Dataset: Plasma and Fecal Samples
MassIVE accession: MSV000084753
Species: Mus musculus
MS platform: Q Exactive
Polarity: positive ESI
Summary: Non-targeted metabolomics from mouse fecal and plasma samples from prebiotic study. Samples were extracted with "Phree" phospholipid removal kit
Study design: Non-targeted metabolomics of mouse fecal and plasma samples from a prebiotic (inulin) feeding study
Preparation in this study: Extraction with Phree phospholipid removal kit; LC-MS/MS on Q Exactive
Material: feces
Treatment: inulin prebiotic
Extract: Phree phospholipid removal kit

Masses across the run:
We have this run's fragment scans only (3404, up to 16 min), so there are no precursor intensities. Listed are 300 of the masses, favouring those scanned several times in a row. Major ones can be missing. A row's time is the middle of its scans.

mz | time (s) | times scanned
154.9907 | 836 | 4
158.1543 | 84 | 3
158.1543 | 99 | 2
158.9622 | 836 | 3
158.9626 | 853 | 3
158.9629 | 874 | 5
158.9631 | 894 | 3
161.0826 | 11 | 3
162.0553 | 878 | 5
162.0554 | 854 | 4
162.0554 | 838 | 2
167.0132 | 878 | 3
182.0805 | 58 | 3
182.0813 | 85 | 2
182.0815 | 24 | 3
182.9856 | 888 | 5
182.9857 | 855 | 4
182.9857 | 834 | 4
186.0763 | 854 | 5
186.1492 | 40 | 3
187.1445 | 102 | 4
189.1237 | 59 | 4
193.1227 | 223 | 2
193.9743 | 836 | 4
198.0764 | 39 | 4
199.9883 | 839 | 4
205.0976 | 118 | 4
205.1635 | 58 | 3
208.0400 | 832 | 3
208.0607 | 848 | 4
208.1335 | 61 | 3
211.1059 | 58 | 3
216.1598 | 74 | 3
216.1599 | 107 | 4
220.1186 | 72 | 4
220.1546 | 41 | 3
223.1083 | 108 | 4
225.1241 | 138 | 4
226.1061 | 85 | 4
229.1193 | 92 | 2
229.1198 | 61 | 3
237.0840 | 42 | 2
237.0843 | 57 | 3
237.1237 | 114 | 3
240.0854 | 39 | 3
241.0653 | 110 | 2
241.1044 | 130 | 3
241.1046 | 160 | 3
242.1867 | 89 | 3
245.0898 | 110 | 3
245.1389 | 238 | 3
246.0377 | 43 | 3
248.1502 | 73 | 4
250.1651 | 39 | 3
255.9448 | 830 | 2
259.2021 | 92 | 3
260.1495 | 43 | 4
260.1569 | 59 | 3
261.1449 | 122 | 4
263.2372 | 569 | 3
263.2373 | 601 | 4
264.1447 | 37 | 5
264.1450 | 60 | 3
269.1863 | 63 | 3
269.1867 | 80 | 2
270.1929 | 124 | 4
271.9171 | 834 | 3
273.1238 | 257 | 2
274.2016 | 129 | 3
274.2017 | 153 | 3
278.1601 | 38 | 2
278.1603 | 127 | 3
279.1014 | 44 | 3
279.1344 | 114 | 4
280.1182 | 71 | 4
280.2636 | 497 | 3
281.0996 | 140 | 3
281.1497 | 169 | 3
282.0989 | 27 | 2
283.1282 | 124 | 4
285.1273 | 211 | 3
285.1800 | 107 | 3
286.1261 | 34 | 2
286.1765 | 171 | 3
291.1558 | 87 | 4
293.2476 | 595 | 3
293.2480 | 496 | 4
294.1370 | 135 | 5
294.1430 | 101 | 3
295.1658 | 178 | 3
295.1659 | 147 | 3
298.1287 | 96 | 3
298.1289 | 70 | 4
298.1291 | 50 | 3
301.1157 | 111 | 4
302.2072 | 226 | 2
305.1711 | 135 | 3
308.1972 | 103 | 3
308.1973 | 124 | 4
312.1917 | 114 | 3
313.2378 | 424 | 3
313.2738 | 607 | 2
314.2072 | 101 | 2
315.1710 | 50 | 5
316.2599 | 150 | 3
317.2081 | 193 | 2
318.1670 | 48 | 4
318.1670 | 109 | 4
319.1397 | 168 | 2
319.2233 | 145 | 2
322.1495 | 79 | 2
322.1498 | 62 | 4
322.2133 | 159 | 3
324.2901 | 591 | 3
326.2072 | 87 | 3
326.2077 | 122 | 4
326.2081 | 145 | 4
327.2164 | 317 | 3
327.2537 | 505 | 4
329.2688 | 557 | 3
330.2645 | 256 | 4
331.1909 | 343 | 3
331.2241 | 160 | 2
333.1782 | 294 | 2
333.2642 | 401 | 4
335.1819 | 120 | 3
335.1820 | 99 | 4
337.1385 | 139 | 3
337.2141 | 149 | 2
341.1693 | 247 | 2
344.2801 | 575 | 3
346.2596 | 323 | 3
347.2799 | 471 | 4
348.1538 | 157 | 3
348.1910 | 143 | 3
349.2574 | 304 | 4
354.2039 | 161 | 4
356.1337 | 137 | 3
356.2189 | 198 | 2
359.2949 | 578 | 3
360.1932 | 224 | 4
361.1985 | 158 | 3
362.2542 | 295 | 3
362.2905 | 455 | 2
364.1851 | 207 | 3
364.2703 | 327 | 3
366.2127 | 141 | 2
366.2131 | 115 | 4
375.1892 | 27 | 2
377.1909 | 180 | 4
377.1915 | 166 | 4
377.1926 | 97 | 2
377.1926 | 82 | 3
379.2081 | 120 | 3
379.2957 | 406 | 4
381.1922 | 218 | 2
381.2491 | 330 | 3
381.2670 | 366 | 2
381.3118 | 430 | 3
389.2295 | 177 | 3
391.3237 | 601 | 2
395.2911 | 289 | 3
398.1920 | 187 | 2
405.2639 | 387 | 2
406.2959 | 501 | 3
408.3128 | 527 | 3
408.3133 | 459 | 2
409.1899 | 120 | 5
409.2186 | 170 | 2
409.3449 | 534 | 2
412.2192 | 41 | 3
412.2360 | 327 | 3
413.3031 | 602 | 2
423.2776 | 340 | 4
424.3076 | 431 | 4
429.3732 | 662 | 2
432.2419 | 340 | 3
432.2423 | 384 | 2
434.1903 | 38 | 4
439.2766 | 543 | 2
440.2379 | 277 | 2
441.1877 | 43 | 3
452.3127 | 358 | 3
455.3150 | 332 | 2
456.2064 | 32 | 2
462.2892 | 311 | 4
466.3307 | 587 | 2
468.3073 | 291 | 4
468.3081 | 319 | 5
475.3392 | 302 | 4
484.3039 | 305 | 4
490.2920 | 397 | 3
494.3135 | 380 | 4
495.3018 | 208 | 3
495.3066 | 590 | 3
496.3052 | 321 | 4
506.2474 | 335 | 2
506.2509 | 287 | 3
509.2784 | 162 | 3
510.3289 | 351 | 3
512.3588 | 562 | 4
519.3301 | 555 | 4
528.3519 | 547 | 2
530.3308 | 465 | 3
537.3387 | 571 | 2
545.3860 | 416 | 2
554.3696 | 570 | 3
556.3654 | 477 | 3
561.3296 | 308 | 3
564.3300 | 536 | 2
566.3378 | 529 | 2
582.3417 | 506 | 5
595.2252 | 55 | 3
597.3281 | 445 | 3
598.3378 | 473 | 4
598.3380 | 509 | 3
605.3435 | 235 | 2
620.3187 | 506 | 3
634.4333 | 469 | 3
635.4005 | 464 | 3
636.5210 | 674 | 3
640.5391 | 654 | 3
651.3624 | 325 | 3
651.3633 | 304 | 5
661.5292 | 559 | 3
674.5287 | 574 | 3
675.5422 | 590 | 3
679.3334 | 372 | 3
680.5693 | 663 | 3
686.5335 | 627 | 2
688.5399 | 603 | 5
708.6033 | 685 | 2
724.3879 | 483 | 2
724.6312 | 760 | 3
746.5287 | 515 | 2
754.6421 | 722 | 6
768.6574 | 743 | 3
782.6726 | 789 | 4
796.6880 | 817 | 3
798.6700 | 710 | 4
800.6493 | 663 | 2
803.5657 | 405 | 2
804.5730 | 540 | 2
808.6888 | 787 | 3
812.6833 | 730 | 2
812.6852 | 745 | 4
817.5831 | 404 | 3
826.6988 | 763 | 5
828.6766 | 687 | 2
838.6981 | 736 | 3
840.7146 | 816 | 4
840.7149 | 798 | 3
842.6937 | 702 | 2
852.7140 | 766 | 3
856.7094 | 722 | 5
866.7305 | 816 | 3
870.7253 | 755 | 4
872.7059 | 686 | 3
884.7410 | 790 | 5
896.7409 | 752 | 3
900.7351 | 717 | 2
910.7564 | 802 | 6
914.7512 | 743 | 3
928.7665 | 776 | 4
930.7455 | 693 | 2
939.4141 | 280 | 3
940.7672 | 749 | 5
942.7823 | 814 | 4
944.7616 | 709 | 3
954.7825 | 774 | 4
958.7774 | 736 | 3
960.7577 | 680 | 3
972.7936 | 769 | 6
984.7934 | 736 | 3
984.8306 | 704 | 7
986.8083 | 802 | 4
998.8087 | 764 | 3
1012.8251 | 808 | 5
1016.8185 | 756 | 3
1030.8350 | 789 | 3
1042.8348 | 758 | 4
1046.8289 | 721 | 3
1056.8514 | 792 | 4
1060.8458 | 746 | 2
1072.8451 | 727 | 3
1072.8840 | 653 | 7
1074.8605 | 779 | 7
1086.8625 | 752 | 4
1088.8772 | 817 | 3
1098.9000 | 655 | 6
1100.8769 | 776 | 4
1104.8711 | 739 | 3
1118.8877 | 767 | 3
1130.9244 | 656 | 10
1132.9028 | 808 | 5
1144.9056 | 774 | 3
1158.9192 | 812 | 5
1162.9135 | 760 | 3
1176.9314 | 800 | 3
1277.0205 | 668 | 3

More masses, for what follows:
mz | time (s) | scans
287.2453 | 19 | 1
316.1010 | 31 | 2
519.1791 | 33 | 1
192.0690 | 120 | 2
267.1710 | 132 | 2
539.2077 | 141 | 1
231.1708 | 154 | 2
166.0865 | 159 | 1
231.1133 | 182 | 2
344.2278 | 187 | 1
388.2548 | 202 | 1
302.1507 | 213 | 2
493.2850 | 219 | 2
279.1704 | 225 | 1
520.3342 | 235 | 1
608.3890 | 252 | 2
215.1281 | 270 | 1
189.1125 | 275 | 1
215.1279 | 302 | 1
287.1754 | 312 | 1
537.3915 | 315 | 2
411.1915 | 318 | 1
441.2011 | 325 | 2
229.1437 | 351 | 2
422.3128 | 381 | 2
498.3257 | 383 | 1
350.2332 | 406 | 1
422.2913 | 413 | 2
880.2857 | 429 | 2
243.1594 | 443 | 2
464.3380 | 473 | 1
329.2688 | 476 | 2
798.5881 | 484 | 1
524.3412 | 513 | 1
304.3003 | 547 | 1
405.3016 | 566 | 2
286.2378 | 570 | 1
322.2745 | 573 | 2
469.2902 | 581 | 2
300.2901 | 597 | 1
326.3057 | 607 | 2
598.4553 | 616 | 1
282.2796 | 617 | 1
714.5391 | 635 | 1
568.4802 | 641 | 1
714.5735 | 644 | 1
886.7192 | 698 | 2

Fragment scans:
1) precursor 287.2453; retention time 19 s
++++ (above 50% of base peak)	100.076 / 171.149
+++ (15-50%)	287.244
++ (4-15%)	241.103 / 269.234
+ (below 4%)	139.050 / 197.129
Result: Assigned product ions: 269.234 C14H29N4O+, 171.149 C9H19N2O+, 100.076 C5H10NO+. Likely N1,N12-Diacetylspermine, CC(=O)NCCCNCCCCNCCCNC(C)=O (C14H30N4O2, [M+H]+). (p = 0.72). Likely class: Carboximidic acids and derivatives.
Possible structures for C14H30N4O2 [M+H]+ (probability):
  72% N1,N12-Diacetylspermine, CC(=O)NCCCNCCCCNCCCNC(C)=O
  28% other

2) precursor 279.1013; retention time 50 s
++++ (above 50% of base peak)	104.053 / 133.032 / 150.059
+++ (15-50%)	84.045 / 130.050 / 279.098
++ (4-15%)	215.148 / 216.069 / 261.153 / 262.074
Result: Losses: C5H7NO3 (pyroglutamic acid) to 150.059. Putatively gamma-Glutamylmethionine (C10H18N2O5S, [M+H]+): CSCCC(NC(=O)CCC(N)C(=O)O)C(=O)O

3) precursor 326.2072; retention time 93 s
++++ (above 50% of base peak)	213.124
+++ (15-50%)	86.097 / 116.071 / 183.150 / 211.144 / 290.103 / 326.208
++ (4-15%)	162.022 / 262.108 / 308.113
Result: Peaks explained: 213.124 C10H17N2O3+, 211.144 C11H19N2O2+, 183.150 C10H19N2O+, 116.071 C5H10NO2+. [M+H]+ of C16H27N3O4; a weak lead is Ile-Pro-Pro, CCC(C)C(N)C(=O)N1CCCC1C(=O)N1CCCC1C(=O)O or something close to it. (p = 0.51).
Possible structures for C16H27N3O4 [M+H]+ (probability):
  24% Ile-Pro-Pro, CCC(C)C(N)C(=O)N1CCCC1C(=O)N1CCCC1C(=O)O
  22% Leu-Pro-Pro, CC(C)CC(N)C(=O)N1CCCC1C(=O)N1CCCC1C(=O)O
  54% other

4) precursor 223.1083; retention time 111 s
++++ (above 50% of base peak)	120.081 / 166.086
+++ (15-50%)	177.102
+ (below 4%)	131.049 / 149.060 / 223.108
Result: Assigned product ions: 177.102 C10H13N2O+, 166.086 C9H12NO2+, 149.060 C9H9O2+, 131.049 C9H7O+, 120.081 C8H10N+. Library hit: Glycyl-L-phenylalanine; C11H14N2O3; [M+H]+; NCC(=O)NC(Cc1ccccc1)C(=O)O.

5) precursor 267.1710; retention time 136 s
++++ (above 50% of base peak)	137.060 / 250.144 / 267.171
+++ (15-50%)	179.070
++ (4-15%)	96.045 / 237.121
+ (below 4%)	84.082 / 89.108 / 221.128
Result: Peaks explained: 250.144 C14H20NO3+, 179.070 C10H11O3+, 137.060 C8H9O2+. Likely COc1cc(CCC(=O)NCCCCN)ccc1O (C14H22N2O3, [M+H]+). (p = 0.72). Likely class: Phenols.
Possible structures for C14H22N2O3 [M+H]+ (probability):
  72% COc1cc(CCC(=O)NCCCCN)ccc1O
  28% other

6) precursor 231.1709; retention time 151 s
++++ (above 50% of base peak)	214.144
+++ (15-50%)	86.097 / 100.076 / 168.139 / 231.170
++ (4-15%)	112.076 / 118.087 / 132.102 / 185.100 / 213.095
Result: Fragments: 214.144 C11H20NO3+, 168.139 C10H18NO+, 132.102 C6H14NO2+, 118.087 C5H12NO2+, 100.076 C5H10NO+, 86.097 C5H12N+. [M+H]+ of C11H22N2O3; a weak lead is 2-(5-aminopentanoylamino)-4-methylpentanoic acid, CC(C)CC(NC(=O)CCCCN)C(=O)O or something close to it. (p = 0.64) Likely class: Carboxylic acids and derivatives.

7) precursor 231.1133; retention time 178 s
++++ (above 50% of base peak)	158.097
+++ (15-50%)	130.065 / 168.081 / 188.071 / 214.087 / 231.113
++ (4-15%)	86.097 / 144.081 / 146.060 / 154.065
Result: The precursor loses H3N (ammonia) to 214.087. [M+H]+ of Tetrahydroharman-3-carboxylic acid (C13H14N2O2); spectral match. CC1NC(C(=O)O)Cc2c1[nH]c1ccccc21

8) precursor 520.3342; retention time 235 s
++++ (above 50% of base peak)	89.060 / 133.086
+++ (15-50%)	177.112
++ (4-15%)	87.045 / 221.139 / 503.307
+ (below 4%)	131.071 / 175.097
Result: Peaks explained: 133.086 C6H13O3+, 89.060 C4H9O2+. C22H46O12, seen as [M+NH4]+. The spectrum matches undecaethylene glycol, OCCOCCOCCOCCOCCOCCOCCOCCOCCOCCOCCO (MSI level 2). Stereochemistry is not determined.

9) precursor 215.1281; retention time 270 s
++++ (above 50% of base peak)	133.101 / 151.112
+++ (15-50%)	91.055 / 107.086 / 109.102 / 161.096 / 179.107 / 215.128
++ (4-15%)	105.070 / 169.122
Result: Formula C11H18O4, ion [M+H]+. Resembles 2-Undecenedioic acid (O=C(O)C=CCCCCCCCC(=O)O) but not peak for peak; possibly an isomer.

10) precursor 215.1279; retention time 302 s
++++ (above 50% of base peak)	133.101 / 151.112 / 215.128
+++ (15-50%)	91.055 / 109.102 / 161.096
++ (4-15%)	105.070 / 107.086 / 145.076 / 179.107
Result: Assigned product ions: 151.112 C10H15O+, 133.101 C10H13+, 109.102 C8H13+. A weak lead: FA 11:2;O2, C11H18O4, [M+H]+. (p = 0.61)

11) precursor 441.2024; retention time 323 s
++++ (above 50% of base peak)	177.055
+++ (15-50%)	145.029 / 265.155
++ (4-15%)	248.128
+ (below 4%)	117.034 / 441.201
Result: Fragments: 265.155 C14H21N2O3+, 177.055 C10H9O3+, 145.029 C9H5O2+. [M+H]+ of Diferuloyl putrescine (C24H28N2O6); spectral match. COc1cc(C=CC(=O)NCCCCNC(=O)C=Cc2ccc(O)c(OC)c2)ccc1O No standard was run, so an isomer is possible.

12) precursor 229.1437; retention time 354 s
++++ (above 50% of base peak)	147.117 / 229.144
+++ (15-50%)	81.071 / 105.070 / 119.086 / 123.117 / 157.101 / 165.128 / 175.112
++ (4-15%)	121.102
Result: Assigned product ions: 175.112 C12H15O+, 165.128 C11H17O+, 157.101 C12H13+, 147.117 C11H15+, 123.117 C9H15+, 81.071 C6H9+. Tentative: FA 12:2;O2 (C12H20O4, [M+H]+).

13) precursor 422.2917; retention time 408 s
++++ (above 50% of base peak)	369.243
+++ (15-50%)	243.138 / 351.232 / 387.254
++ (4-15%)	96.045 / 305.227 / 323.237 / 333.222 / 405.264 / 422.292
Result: Peaks explained: 405.264 C24H37O5+, 387.254 C24H35O4+, 369.243 C24H33O3+, 351.232 C24H31O2+, 333.222 C24H29O+, 323.237 C23H31O+. [M+NH4]+ of C24H36O5; a weak lead is 3a-7,12-diketo-cholanic-acid, CC(CCC(=O)O)C1CCC2C3C(=O)CC4CC(O)CCC4(C)C3CC(=O)C12C or something close to it. (p = 0.69). Likely class: Steroids and steroid derivatives.
Possible structures for C24H36O5 [M+NH4]+ (probability):
  46% 3a-7,12-diketo-cholanic-acid, CC(CCC(=O)O)C1CCC2C3C(=O)CC4CC(O)CCC4(C)C3CC(=O)C12C
  54% other

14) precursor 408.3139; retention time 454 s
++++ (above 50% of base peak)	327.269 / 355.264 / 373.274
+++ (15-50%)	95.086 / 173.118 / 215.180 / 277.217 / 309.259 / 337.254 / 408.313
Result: Assigned product ions: 373.274 C24H37O3+, 355.264 C24H35O2+, 327.269 C23H35O+, 215.180 C16H23+. Likely 12-Ketolithocholic acid, CC(CCC(=O)O)C1CCC2C3CCC4CC(O)CCC4(C)C3CC(=O)C12C or a close isomer (C24H38O4, [M+NH4]+). (p = 0.75).
Possible structures for C24H38O4 [M+NH4]+ (probability):
  9% 12-Ketolithocholic acid, CC(CCC(=O)O)C1CCC2C3CCC4CC(O)CCC4(C)C3CC(=O)C12C
  4% 3a,7k-chenodeoxy-cholic-acid, CC(CCC(=O)O)C1CCC2C3C(=O)CC4CC(O)CCC4(C)C3CCC12C
  87% other

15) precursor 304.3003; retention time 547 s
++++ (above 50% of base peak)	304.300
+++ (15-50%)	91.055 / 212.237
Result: [M]+ of C21H38N: Benzododecinium, CCCCCCCCCCCC[N+](C)(C)Cc1ccccc1, or an isomer much like it. (p = 0.97) Likely class: Benzene and substituted derivatives.

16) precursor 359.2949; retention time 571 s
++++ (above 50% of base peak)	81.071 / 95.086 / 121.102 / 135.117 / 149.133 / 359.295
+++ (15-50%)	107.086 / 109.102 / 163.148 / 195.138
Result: Fragments: 149.133 C11H17+, 135.117 C10H15+, 121.102 C9H13+, 109.102 C8H13+, 95.086 C7H11+, 81.071 C6H9+. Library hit: Lithocholic acid; C24H40O3; [M+H-H2O]+; CC(CCC(=O)O)C1CCC2C3CCC4CC(O)CCC4(C)C3CCC12C. Stereochemistry is not determined.

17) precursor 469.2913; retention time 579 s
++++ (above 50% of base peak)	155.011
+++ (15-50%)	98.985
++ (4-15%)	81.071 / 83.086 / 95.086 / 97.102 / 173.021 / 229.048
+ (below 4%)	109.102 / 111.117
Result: Lipid LPG O-16:1 (C22H45O8P, [M+H]+); chains and positions are not fixed. (p = 0.90)

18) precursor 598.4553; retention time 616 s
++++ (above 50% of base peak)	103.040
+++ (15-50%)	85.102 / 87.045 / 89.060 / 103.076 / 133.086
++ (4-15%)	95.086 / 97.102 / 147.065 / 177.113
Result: Fragments: 133.086 C6H13O3+, 103.076 C5H11O2+, 103.040 C4H7O3+, 89.060 C4H9O2+, 87.045 C4H7O2+, 85.102 C6H13+. [M+NH4]+ of C30H60O10; a weak lead is CCCCCCCCCCCCCCOCCOCCOCCOCCOCCOCCOCCOCC(=O)O or something close to it. (p = 0.60)

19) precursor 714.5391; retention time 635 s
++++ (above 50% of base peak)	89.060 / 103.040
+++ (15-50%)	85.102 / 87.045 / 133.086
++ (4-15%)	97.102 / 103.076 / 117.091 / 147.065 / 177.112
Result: Assigned ions: 103.040 C4H7O3+, 89.060 C4H9O2+, 85.102 C6H13+. [M+NH4]+ of C36H72O12; a weak lead is CCCCCCCCCCCCCCCCOCCOCCOCCOCCOCCOCCOCCOCCOCCOCC(=O)O or something close to it. (p = 0.52)

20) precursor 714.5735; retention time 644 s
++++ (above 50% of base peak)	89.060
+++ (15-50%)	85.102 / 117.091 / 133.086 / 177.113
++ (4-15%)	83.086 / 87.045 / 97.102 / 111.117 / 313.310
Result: Assigned ions: 117.091 C6H13O2+, 97.102 C7H13+, 85.102 C6H13+. [M+NH4]+ of C37H76O11; a weak lead is CCCCCCCCCCCCCCCCCOCCOCCOCCOCCOCCOCCOCCOCCOCCOCCO or something close to it. (p = 0.51).
Possible structures for C37H76O11 [M+NH4]+ (probability):
  38% CCCCCCCCCCCCCCCCCOCCOCCOCCOCCOCCOCCOCCOCCOCCOCCO
  7% CCCCCCCCCCCCCCCOCCOCCOCCOCCOCCOCCOCCOCCOCCOCCOCC
  55% other

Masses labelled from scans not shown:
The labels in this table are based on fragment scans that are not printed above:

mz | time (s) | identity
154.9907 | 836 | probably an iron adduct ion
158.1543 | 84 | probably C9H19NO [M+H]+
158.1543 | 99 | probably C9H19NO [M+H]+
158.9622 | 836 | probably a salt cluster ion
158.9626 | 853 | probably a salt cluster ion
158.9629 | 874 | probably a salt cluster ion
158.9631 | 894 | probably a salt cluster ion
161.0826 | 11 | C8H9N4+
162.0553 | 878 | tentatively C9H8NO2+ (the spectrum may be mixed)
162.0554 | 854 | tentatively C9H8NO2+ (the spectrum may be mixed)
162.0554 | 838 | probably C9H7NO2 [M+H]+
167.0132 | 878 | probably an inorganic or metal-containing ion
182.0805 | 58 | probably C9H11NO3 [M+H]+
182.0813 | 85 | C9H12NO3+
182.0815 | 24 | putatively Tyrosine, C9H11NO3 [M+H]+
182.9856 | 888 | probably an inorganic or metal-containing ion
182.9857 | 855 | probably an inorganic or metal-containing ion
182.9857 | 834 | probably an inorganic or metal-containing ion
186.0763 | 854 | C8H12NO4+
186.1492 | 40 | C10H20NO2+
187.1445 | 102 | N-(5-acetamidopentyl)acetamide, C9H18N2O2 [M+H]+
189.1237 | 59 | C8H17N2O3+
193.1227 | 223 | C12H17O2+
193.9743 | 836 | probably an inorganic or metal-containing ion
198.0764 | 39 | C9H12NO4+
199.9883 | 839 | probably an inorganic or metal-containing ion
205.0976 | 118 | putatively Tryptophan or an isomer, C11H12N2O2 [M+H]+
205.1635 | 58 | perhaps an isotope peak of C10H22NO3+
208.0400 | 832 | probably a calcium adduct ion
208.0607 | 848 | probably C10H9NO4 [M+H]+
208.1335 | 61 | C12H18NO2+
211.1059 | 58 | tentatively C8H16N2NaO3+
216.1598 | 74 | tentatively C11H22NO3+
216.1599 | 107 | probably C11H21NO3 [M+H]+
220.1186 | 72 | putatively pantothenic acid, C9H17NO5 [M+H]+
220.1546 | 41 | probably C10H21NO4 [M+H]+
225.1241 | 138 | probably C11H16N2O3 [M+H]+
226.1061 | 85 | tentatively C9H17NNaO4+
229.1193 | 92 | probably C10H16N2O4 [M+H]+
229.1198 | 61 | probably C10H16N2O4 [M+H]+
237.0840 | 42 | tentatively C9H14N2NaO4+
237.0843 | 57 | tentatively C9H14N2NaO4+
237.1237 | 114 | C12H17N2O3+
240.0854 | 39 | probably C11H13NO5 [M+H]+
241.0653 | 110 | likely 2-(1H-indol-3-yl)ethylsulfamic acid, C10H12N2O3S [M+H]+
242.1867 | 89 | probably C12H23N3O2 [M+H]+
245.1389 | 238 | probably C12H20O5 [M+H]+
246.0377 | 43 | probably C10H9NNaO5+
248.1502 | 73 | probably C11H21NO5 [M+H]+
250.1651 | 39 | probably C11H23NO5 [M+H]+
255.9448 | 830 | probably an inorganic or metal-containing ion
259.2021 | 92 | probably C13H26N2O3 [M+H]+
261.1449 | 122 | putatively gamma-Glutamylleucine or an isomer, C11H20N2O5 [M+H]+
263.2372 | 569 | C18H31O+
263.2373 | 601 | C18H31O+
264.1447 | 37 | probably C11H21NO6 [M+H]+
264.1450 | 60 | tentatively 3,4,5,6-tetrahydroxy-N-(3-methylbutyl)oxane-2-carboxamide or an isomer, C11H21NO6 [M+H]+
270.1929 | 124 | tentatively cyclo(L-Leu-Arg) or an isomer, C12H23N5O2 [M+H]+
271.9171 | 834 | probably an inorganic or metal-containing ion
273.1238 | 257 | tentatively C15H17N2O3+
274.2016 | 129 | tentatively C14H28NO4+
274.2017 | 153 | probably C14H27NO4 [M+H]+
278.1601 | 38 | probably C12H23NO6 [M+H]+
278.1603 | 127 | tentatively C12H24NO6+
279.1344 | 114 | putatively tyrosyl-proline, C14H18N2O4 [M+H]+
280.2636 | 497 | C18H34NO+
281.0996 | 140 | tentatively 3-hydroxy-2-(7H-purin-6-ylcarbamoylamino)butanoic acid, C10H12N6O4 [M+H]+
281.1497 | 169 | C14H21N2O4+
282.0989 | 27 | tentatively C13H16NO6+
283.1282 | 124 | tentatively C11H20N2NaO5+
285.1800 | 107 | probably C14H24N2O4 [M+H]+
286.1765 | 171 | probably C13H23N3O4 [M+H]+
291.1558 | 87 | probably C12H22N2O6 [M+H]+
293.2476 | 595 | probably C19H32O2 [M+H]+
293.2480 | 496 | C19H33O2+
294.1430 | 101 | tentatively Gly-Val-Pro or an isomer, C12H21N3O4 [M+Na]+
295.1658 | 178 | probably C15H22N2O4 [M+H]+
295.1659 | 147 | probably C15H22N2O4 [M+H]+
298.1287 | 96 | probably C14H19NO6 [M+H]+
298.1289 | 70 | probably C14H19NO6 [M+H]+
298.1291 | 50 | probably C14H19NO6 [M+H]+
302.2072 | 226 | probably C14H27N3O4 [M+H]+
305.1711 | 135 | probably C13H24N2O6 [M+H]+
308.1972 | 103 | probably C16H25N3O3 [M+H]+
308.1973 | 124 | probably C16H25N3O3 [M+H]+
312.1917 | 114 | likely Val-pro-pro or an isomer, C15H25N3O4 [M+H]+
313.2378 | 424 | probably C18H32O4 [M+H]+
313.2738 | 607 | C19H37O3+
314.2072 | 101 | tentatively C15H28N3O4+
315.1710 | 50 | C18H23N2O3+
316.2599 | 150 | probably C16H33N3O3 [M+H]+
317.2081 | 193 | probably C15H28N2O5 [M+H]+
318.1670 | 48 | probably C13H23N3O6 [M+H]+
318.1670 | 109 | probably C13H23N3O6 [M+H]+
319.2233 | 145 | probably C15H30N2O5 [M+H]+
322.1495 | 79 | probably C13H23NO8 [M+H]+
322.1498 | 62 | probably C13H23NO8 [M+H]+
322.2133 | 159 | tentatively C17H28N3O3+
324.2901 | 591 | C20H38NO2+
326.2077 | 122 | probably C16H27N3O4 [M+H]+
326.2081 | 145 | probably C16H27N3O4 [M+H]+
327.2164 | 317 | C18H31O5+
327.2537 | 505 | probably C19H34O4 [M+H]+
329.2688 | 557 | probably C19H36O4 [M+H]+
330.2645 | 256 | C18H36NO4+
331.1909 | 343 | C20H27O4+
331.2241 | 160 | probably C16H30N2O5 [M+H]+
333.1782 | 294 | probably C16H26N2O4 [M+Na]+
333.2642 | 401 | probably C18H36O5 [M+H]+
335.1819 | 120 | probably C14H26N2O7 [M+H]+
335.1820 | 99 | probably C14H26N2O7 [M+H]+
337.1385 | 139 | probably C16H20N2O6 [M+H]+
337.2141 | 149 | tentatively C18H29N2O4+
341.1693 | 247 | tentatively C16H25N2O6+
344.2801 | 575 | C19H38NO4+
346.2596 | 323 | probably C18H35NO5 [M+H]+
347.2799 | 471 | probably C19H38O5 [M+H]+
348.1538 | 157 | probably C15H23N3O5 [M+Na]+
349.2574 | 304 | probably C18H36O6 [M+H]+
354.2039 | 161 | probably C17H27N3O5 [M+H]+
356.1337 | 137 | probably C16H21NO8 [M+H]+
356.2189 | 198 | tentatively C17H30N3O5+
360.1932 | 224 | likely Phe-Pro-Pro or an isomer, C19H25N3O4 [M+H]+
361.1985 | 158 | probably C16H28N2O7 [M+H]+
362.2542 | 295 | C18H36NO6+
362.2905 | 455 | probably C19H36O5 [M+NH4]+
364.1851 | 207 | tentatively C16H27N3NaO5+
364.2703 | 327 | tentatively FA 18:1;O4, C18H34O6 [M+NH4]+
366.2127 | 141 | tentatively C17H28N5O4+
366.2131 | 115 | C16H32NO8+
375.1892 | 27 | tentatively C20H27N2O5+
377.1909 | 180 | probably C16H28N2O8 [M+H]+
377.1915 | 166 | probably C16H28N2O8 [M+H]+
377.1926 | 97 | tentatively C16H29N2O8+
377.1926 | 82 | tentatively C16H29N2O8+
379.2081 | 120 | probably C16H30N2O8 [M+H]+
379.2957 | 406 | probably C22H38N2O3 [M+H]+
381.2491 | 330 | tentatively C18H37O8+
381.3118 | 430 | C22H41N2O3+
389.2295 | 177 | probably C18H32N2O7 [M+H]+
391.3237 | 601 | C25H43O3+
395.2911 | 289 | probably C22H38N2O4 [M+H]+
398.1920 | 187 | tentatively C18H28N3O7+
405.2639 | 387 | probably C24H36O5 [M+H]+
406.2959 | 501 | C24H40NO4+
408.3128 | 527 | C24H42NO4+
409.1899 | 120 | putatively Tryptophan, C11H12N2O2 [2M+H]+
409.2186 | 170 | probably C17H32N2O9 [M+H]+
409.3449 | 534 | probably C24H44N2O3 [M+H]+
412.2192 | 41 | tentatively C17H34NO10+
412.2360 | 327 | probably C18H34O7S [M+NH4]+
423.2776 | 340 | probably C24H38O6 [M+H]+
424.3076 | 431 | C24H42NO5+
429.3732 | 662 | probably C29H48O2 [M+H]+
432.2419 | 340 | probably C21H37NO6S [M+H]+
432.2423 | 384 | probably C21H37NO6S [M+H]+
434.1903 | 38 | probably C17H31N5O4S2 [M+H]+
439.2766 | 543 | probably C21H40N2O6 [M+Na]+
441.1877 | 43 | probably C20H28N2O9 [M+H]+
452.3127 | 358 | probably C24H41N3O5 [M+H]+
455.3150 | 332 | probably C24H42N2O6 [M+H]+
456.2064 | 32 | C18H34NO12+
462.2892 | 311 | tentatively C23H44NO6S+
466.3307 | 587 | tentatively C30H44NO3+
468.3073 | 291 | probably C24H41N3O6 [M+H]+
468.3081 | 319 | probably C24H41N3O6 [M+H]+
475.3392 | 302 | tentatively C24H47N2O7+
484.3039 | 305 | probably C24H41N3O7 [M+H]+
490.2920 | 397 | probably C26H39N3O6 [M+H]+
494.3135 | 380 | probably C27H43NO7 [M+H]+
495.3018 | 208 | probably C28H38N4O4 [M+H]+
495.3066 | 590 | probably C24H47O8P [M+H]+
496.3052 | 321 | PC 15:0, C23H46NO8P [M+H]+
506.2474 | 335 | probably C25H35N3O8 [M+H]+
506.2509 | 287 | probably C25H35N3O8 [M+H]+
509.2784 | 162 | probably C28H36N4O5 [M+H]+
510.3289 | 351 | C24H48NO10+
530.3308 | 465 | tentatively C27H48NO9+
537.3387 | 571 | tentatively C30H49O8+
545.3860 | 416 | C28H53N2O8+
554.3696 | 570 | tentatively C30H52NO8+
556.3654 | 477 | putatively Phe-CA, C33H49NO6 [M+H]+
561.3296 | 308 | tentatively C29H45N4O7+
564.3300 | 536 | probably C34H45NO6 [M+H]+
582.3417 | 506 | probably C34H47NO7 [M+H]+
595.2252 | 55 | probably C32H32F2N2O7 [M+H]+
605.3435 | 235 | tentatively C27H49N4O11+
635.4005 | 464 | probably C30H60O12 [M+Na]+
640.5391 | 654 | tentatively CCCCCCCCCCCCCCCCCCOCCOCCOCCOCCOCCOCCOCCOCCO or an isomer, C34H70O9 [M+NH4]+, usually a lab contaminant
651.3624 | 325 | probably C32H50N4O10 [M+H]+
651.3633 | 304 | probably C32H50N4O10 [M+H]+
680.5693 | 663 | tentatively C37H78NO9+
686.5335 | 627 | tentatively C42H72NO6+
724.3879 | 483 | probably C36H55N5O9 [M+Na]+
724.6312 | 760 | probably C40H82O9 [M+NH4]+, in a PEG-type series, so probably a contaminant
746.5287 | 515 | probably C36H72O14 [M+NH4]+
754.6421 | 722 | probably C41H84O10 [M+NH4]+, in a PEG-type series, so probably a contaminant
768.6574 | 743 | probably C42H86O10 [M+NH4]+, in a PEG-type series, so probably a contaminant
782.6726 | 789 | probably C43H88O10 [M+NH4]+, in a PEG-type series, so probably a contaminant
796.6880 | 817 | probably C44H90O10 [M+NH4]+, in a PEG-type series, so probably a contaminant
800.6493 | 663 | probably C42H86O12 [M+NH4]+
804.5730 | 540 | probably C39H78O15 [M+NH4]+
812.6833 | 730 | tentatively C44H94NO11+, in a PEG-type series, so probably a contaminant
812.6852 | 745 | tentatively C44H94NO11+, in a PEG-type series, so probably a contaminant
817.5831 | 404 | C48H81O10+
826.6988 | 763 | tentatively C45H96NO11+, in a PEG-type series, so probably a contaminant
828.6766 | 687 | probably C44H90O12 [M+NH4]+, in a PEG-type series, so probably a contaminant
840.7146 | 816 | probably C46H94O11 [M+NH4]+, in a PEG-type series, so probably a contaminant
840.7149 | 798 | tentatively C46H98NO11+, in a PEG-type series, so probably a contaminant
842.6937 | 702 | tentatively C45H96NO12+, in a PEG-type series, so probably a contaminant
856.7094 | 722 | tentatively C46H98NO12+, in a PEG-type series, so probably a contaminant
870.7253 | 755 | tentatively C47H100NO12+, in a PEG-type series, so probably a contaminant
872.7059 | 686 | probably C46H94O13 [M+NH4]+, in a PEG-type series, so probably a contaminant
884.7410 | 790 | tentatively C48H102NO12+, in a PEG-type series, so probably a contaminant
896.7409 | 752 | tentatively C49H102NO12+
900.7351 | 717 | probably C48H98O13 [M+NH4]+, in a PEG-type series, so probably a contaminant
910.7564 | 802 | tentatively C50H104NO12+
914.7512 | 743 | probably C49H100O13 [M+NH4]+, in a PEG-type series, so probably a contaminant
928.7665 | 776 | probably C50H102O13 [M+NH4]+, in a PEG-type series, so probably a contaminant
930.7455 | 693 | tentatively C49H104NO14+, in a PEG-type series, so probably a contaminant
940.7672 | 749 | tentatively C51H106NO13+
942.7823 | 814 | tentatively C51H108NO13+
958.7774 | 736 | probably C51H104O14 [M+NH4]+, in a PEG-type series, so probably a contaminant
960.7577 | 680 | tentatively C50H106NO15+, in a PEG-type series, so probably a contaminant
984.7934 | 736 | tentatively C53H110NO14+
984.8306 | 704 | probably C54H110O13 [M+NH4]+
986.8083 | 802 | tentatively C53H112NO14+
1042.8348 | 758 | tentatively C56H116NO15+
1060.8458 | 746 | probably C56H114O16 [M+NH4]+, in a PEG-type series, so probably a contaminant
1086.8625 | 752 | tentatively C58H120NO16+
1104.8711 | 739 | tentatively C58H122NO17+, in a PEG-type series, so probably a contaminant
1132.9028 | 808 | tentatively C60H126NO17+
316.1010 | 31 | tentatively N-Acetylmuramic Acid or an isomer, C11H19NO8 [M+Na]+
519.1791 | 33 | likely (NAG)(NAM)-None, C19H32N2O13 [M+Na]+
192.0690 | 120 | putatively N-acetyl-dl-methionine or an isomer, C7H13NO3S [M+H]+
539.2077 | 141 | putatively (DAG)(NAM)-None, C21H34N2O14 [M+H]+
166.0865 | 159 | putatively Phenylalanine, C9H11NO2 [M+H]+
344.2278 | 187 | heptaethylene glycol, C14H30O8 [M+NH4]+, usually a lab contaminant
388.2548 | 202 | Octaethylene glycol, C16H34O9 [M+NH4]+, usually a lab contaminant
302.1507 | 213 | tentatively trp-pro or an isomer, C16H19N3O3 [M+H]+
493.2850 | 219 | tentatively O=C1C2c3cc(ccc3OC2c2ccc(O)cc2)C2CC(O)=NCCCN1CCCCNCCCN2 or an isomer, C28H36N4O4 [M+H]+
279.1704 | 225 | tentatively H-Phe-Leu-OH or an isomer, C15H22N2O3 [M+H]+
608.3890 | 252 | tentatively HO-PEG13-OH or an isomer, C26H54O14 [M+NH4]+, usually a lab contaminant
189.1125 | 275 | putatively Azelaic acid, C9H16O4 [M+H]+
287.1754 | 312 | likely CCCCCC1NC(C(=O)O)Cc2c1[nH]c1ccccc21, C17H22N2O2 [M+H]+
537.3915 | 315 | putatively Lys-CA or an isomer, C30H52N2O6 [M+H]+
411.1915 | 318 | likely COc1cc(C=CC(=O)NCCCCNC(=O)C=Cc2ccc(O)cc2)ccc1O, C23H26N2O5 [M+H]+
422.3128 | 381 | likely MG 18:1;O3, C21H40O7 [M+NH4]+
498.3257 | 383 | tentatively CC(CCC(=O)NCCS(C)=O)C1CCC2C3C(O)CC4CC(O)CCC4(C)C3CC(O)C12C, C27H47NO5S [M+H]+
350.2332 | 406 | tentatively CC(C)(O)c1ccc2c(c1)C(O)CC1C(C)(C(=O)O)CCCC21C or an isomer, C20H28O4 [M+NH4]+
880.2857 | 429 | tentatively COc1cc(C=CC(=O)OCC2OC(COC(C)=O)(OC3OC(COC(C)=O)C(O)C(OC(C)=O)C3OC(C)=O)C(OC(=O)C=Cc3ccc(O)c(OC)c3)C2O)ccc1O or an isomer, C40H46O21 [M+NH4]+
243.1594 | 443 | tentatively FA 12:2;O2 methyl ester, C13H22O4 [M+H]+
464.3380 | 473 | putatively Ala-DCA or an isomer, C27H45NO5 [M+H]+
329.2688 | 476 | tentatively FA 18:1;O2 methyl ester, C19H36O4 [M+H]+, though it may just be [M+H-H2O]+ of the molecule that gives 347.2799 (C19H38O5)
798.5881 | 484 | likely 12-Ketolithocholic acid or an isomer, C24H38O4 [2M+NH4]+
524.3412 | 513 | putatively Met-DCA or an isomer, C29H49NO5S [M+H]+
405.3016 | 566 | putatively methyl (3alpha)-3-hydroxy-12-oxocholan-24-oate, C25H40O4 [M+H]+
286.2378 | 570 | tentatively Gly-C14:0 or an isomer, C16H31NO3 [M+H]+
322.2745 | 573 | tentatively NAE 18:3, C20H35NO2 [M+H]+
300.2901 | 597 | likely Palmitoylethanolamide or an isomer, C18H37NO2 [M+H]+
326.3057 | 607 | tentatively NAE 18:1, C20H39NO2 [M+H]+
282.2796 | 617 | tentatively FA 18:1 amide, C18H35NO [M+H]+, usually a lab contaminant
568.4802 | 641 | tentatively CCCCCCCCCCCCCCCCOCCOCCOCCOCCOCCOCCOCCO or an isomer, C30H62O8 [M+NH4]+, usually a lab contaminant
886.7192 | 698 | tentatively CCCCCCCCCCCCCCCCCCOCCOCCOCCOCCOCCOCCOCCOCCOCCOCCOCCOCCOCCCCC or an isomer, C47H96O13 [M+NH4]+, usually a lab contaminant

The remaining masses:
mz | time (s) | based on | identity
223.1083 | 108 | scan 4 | putatively Glycyl-L-phenylalanine, C11H14N2O3 [M+H]+
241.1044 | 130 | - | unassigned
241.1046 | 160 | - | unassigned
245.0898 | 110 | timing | probably [M+Na]+ of the molecule that gives 223.1083 (putatively Glycyl-L-phenylalanine)
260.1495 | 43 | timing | probably [M+H-H2O]+ of the molecule that gives 278.1601 (C12H23NO6)
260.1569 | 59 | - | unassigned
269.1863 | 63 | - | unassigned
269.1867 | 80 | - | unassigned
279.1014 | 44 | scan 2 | putatively gamma-Glutamylmethionine, C10H18N2O5S [M+H]+
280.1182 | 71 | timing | probably [M+H-H2O]+ of the molecule that gives 298.1289 (C14H19NO6)
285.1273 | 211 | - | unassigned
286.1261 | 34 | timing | probably [M+Na]+ of the molecule that gives 264.1447 (C11H21NO6)
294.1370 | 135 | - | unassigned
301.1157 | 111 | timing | probably [M+Na]+ of the molecule that gives 279.1344 (putatively tyrosyl-proline)
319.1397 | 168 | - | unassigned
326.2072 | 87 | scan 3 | tentatively Ile-Pro-Pro or an isomer, C16H27N3O4 [M+H]+
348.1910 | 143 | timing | probably [M+Na]+ of the molecule that gives 326.2081 (C16H27N3O4)
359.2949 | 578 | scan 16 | putatively Lithocholic acid, C24H40O3 [M+H-H2O]+
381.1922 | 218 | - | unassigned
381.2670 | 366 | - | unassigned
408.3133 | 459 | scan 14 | likely 12-Ketolithocholic acid or an isomer, C24H38O4 [M+NH4]+
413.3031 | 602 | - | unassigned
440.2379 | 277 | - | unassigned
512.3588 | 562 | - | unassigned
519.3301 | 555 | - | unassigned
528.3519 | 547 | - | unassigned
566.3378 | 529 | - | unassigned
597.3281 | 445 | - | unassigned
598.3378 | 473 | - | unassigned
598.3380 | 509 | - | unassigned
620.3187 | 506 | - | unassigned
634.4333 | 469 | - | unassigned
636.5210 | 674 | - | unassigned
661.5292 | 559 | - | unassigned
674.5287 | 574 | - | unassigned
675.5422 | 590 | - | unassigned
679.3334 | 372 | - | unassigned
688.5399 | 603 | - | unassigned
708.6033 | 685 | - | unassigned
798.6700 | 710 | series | probably an ethoxylated polymer, one of a series 44.026 Da apart in neutral mass
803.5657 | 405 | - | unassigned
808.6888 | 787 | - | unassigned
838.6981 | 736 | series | probably an ethoxylated polymer, one of a series 44.026 Da apart in neutral mass
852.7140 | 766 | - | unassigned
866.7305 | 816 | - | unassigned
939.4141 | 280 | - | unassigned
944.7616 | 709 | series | probably an ethoxylated polymer, one of a series 44.026 Da apart in neutral mass
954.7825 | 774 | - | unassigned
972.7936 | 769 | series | probably an ethoxylated polymer, one of a series 44.026 Da apart in neutral mass
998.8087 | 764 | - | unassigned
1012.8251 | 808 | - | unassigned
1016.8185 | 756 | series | probably an ethoxylated polymer, one of a series 44.026 Da apart in neutral mass
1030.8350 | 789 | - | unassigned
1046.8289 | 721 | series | probably an ethoxylated polymer, one of a series 44.026 Da apart in neutral mass
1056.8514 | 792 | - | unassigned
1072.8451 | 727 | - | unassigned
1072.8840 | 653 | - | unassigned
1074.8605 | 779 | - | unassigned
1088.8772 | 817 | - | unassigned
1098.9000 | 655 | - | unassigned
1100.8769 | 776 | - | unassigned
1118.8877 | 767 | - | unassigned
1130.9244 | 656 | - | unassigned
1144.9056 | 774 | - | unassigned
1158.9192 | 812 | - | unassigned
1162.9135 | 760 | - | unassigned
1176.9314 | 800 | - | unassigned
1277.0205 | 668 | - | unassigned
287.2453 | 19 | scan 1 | likely N1,N12-Diacetylspermine, C14H30N4O2 [M+H]+
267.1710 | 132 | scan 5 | likely COc1cc(CCC(=O)NCCCCN)ccc1O, C14H22N2O3 [M+H]+
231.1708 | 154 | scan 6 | tentatively 2-(5-aminopentanoylamino)-4-methylpentanoic acid or an isomer, C11H22N2O3 [M+H]+
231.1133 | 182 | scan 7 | putatively Tetrahydroharman-3-carboxylic acid, C13H14N2O2 [M+H]+
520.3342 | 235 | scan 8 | putatively undecaethylene glycol, C22H46O12 [M+NH4]+, usually a lab contaminant
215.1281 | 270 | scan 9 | tentatively 2-Undecenedioic acid or an isomer, C11H18O4 [M+H]+
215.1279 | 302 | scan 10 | tentatively FA 11:2;O2, C11H18O4 [M+H]+
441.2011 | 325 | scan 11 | putatively Diferuloyl putrescine, C24H28N2O6 [M+H]+
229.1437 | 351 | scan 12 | tentatively FA 12:2;O2 or an isomer, C12H20O4 [M+H]+
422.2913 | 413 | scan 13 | tentatively 3a-7,12-diketo-cholanic-acid or an isomer, C24H36O5 [M+NH4]+
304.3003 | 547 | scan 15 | Benzododecinium or an isomer, C21H38N [M]+, usually a lab contaminant
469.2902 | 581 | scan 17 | LPG O-16:1, C22H45O8P [M+H]+
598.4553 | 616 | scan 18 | tentatively CCCCCCCCCCCCCCOCCOCCOCCOCCOCCOCCOCCOCC(=O)O or an isomer, C30H60O10 [M+NH4]+, usually a lab contaminant
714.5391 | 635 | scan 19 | tentatively CCCCCCCCCCCCCCCCOCCOCCOCCOCCOCCOCCOCCOCCOCCOCC(=O)O or an isomer, C36H72O12 [M+NH4]+, usually a lab contaminant
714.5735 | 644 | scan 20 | tentatively CCCCCCCCCCCCCCCCCOCCOCCOCCOCCOCCOCCOCCOCCOCCOCCO or an isomer, C37H76O11 [M+NH4]+, usually a lab contaminant

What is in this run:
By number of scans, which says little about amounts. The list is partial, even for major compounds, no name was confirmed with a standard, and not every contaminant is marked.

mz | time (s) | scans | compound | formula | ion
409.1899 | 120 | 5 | putatively Tryptophan | C11H12N2O2 | [2M+H]+
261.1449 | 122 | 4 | putatively gamma-Glutamylleucine or an isomer | C11H20N2O5 | [M+H]+
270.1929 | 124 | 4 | tentatively cyclo(L-Leu-Arg) or an isomer | C12H23N5O2 | [M+H]+
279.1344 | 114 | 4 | putatively tyrosyl-proline | C14H18N2O4 | [M+H]+
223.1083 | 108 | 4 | putatively Glycyl-L-phenylalanine | C11H14N2O3 | [M+H]+
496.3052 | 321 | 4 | PC 15:0 | C23H46NO8P | [M+H]+
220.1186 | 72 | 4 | putatively pantothenic acid | C9H17NO5 | [M+H]+
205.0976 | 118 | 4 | putatively Tryptophan or an isomer | C11H12N2O2 | [M+H]+
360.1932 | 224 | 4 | likely Phe-Pro-Pro or an isomer | C19H25N3O4 | [M+H]+
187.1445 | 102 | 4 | N-(5-acetamidopentyl)acetamide | C9H18N2O2 | [M+H]+
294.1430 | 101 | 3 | tentatively Gly-Val-Pro or an isomer | C12H21N3O4 | [M+Na]+
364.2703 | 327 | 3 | tentatively FA 18:1;O4 | C18H34O6 | [M+NH4]+
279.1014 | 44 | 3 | putatively gamma-Glutamylmethionine | C10H18N2O5S | [M+H]+
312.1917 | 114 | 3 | likely Val-pro-pro or an isomer | C15H25N3O4 | [M+H]+
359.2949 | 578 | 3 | putatively Lithocholic acid | C24H40O3 | [M+H-H2O]+
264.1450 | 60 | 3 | tentatively 3,4,5,6-tetrahydroxy-N-(3-methylbutyl)oxane-2-carboxamide or an isomer | C11H21NO6 | [M+H]+
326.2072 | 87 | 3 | tentatively Ile-Pro-Pro or an isomer | C16H27N3O4 | [M+H]+
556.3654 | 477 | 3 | putatively Phe-CA | C33H49NO6 | [M+H]+
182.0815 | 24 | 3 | putatively Tyrosine | C9H11NO3 | [M+H]+
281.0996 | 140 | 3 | tentatively 3-hydroxy-2-(7H-purin-6-ylcarbamoylamino)butanoic acid | C10H12N6O4 | [M+H]+
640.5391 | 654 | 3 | tentatively CCCCCCCCCCCCCCCCCCOCCOCCOCCOCCOCCOCCOCCOCCO or an isomer, usually a lab contaminant | C34H70O9 | [M+NH4]+
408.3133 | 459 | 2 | likely 12-Ketolithocholic acid or an isomer | C24H38O4 | [M+NH4]+
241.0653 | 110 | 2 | likely 2-(1H-indol-3-yl)ethylsulfamic acid | C10H12N2O3S | [M+H]+
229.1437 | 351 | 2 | tentatively FA 12:2;O2 or an isomer | C12H20O4 | [M+H]+
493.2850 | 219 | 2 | tentatively O=C1C2c3cc(ccc3OC2c2ccc(O)cc2)C2CC(O)=NCCCN1CCCCNCCCN2 or an isomer | C28H36N4O4 | [M+H]+
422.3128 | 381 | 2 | likely MG 18:1;O3 | C21H40O7 | [M+NH4]+
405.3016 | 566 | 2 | putatively methyl (3alpha)-3-hydroxy-12-oxocholan-24-oate | C25H40O4 | [M+H]+
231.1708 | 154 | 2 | tentatively 2-(5-aminopentanoylamino)-4-methylpentanoic acid or an isomer | C11H22N2O3 | [M+H]+
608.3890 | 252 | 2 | tentatively HO-PEG13-OH or an isomer, usually a lab contaminant | C26H54O14 | [M+NH4]+
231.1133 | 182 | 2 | putatively Tetrahydroharman-3-carboxylic acid | C13H14N2O2 | [M+H]+
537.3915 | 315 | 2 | putatively Lys-CA or an isomer | C30H52N2O6 | [M+H]+
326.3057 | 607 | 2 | tentatively NAE 18:1 | C20H39NO2 | [M+H]+
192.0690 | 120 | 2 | putatively N-acetyl-dl-methionine or an isomer | C7H13NO3S | [M+H]+
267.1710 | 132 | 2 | likely COc1cc(CCC(=O)NCCCCN)ccc1O | C14H22N2O3 | [M+H]+
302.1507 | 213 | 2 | tentatively trp-pro or an isomer | C16H19N3O3 | [M+H]+
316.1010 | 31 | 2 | tentatively N-Acetylmuramic Acid or an isomer | C11H19NO8 | [M+Na]+
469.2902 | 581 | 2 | LPG O-16:1 | C22H45O8P | [M+H]+
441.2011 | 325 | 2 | putatively Diferuloyl putrescine | C24H28N2O6 | [M+H]+
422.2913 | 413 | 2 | tentatively 3a-7,12-diketo-cholanic-acid or an isomer | C24H36O5 | [M+NH4]+
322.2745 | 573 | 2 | tentatively NAE 18:3 | C20H35NO2 | [M+H]+
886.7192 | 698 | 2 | tentatively CCCCCCCCCCCCCCCCCCOCCOCCOCCOCCOCCOCCOCCOCCOCCOCCOCCOCCOCCCCC or an isomer, usually a lab contaminant | C47H96O13 | [M+NH4]+
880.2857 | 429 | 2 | tentatively COc1cc(C=CC(=O)OCC2OC(COC(C)=O)(OC3OC(COC(C)=O)C(O)C(OC(C)=O)C3OC(C)=O)C(OC(=O)C=Cc3ccc(O)c(OC)c3)C2O)ccc1O or an isomer | C40H46O21 | [M+NH4]+
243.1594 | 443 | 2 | tentatively FA 12:2;O2 methyl ester | C13H22O4 | [M+H]+
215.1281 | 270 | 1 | tentatively 2-Undecenedioic acid or an isomer | C11H18O4 | [M+H]+
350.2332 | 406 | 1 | tentatively CC(C)(O)c1ccc2c(c1)C(O)CC1C(C)(C(=O)O)CCCC21C or an isomer | C20H28O4 | [M+NH4]+
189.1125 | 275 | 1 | putatively Azelaic acid | C9H16O4 | [M+H]+
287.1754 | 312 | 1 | likely CCCCCC1NC(C(=O)O)Cc2c1[nH]c1ccccc21 | C17H22N2O2 | [M+H]+
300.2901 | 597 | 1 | likely Palmitoylethanolamide or an isomer | C18H37NO2 | [M+H]+
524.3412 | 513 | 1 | putatively Met-DCA or an isomer | C29H49NO5S | [M+H]+
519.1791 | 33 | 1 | likely (NAG)(NAM)-None | C19H32N2O13 | [M+Na]+
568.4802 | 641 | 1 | tentatively CCCCCCCCCCCCCCCCOCCOCCOCCOCCOCCOCCOCCO or an isomer, usually a lab contaminant | C30H62O8 | [M+NH4]+
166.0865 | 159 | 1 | putatively Phenylalanine | C9H11NO2 | [M+H]+
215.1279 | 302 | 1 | tentatively FA 11:2;O2 | C11H18O4 | [M+H]+
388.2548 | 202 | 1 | Octaethylene glycol, usually a lab contaminant | C16H34O9 | [M+NH4]+
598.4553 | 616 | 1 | tentatively CCCCCCCCCCCCCCOCCOCCOCCOCCOCCOCCOCCOCC(=O)O or an isomer, usually a lab contaminant | C30H60O10 | [M+NH4]+
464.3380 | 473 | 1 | putatively Ala-DCA or an isomer | C27H45NO5 | [M+H]+
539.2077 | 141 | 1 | putatively (DAG)(NAM)-None | C21H34N2O14 | [M+H]+
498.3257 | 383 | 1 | tentatively CC(CCC(=O)NCCS(C)=O)C1CCC2C3C(O)CC4CC(O)CCC4(C)C3CC(O)C12C | C27H47NO5S | [M+H]+
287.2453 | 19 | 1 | likely N1,N12-Diacetylspermine | C14H30N4O2 | [M+H]+
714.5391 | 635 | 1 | tentatively CCCCCCCCCCCCCCCCOCCOCCOCCOCCOCCOCCOCCOCCOCCOCC(=O)O or an isomer, usually a lab contaminant | C36H72O12 | [M+NH4]+
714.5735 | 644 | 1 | tentatively CCCCCCCCCCCCCCCCCOCCOCCOCCOCCOCCOCCOCCOCCOCCOCCO or an isomer, usually a lab contaminant | C37H76O11 | [M+NH4]+
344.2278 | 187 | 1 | heptaethylene glycol, usually a lab contaminant | C14H30O8 | [M+NH4]+
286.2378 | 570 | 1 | tentatively Gly-C14:0 or an isomer | C16H31NO3 | [M+H]+
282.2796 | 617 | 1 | tentatively FA 18:1 amide, usually a lab contaminant | C18H35NO | [M+H]+
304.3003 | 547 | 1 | Benzododecinium or an isomer, usually a lab contaminant | C21H38N | [M]+
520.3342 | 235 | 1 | putatively undecaethylene glycol, usually a lab contaminant | C22H46O12 | [M+NH4]+
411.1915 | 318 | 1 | likely COc1cc(C=CC(=O)NCCCCNC(=O)C=Cc2ccc(O)cc2)ccc1O | C23H26N2O5 | [M+H]+
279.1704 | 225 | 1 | tentatively H-Phe-Leu-OH or an isomer | C15H22N2O3 | [M+H]+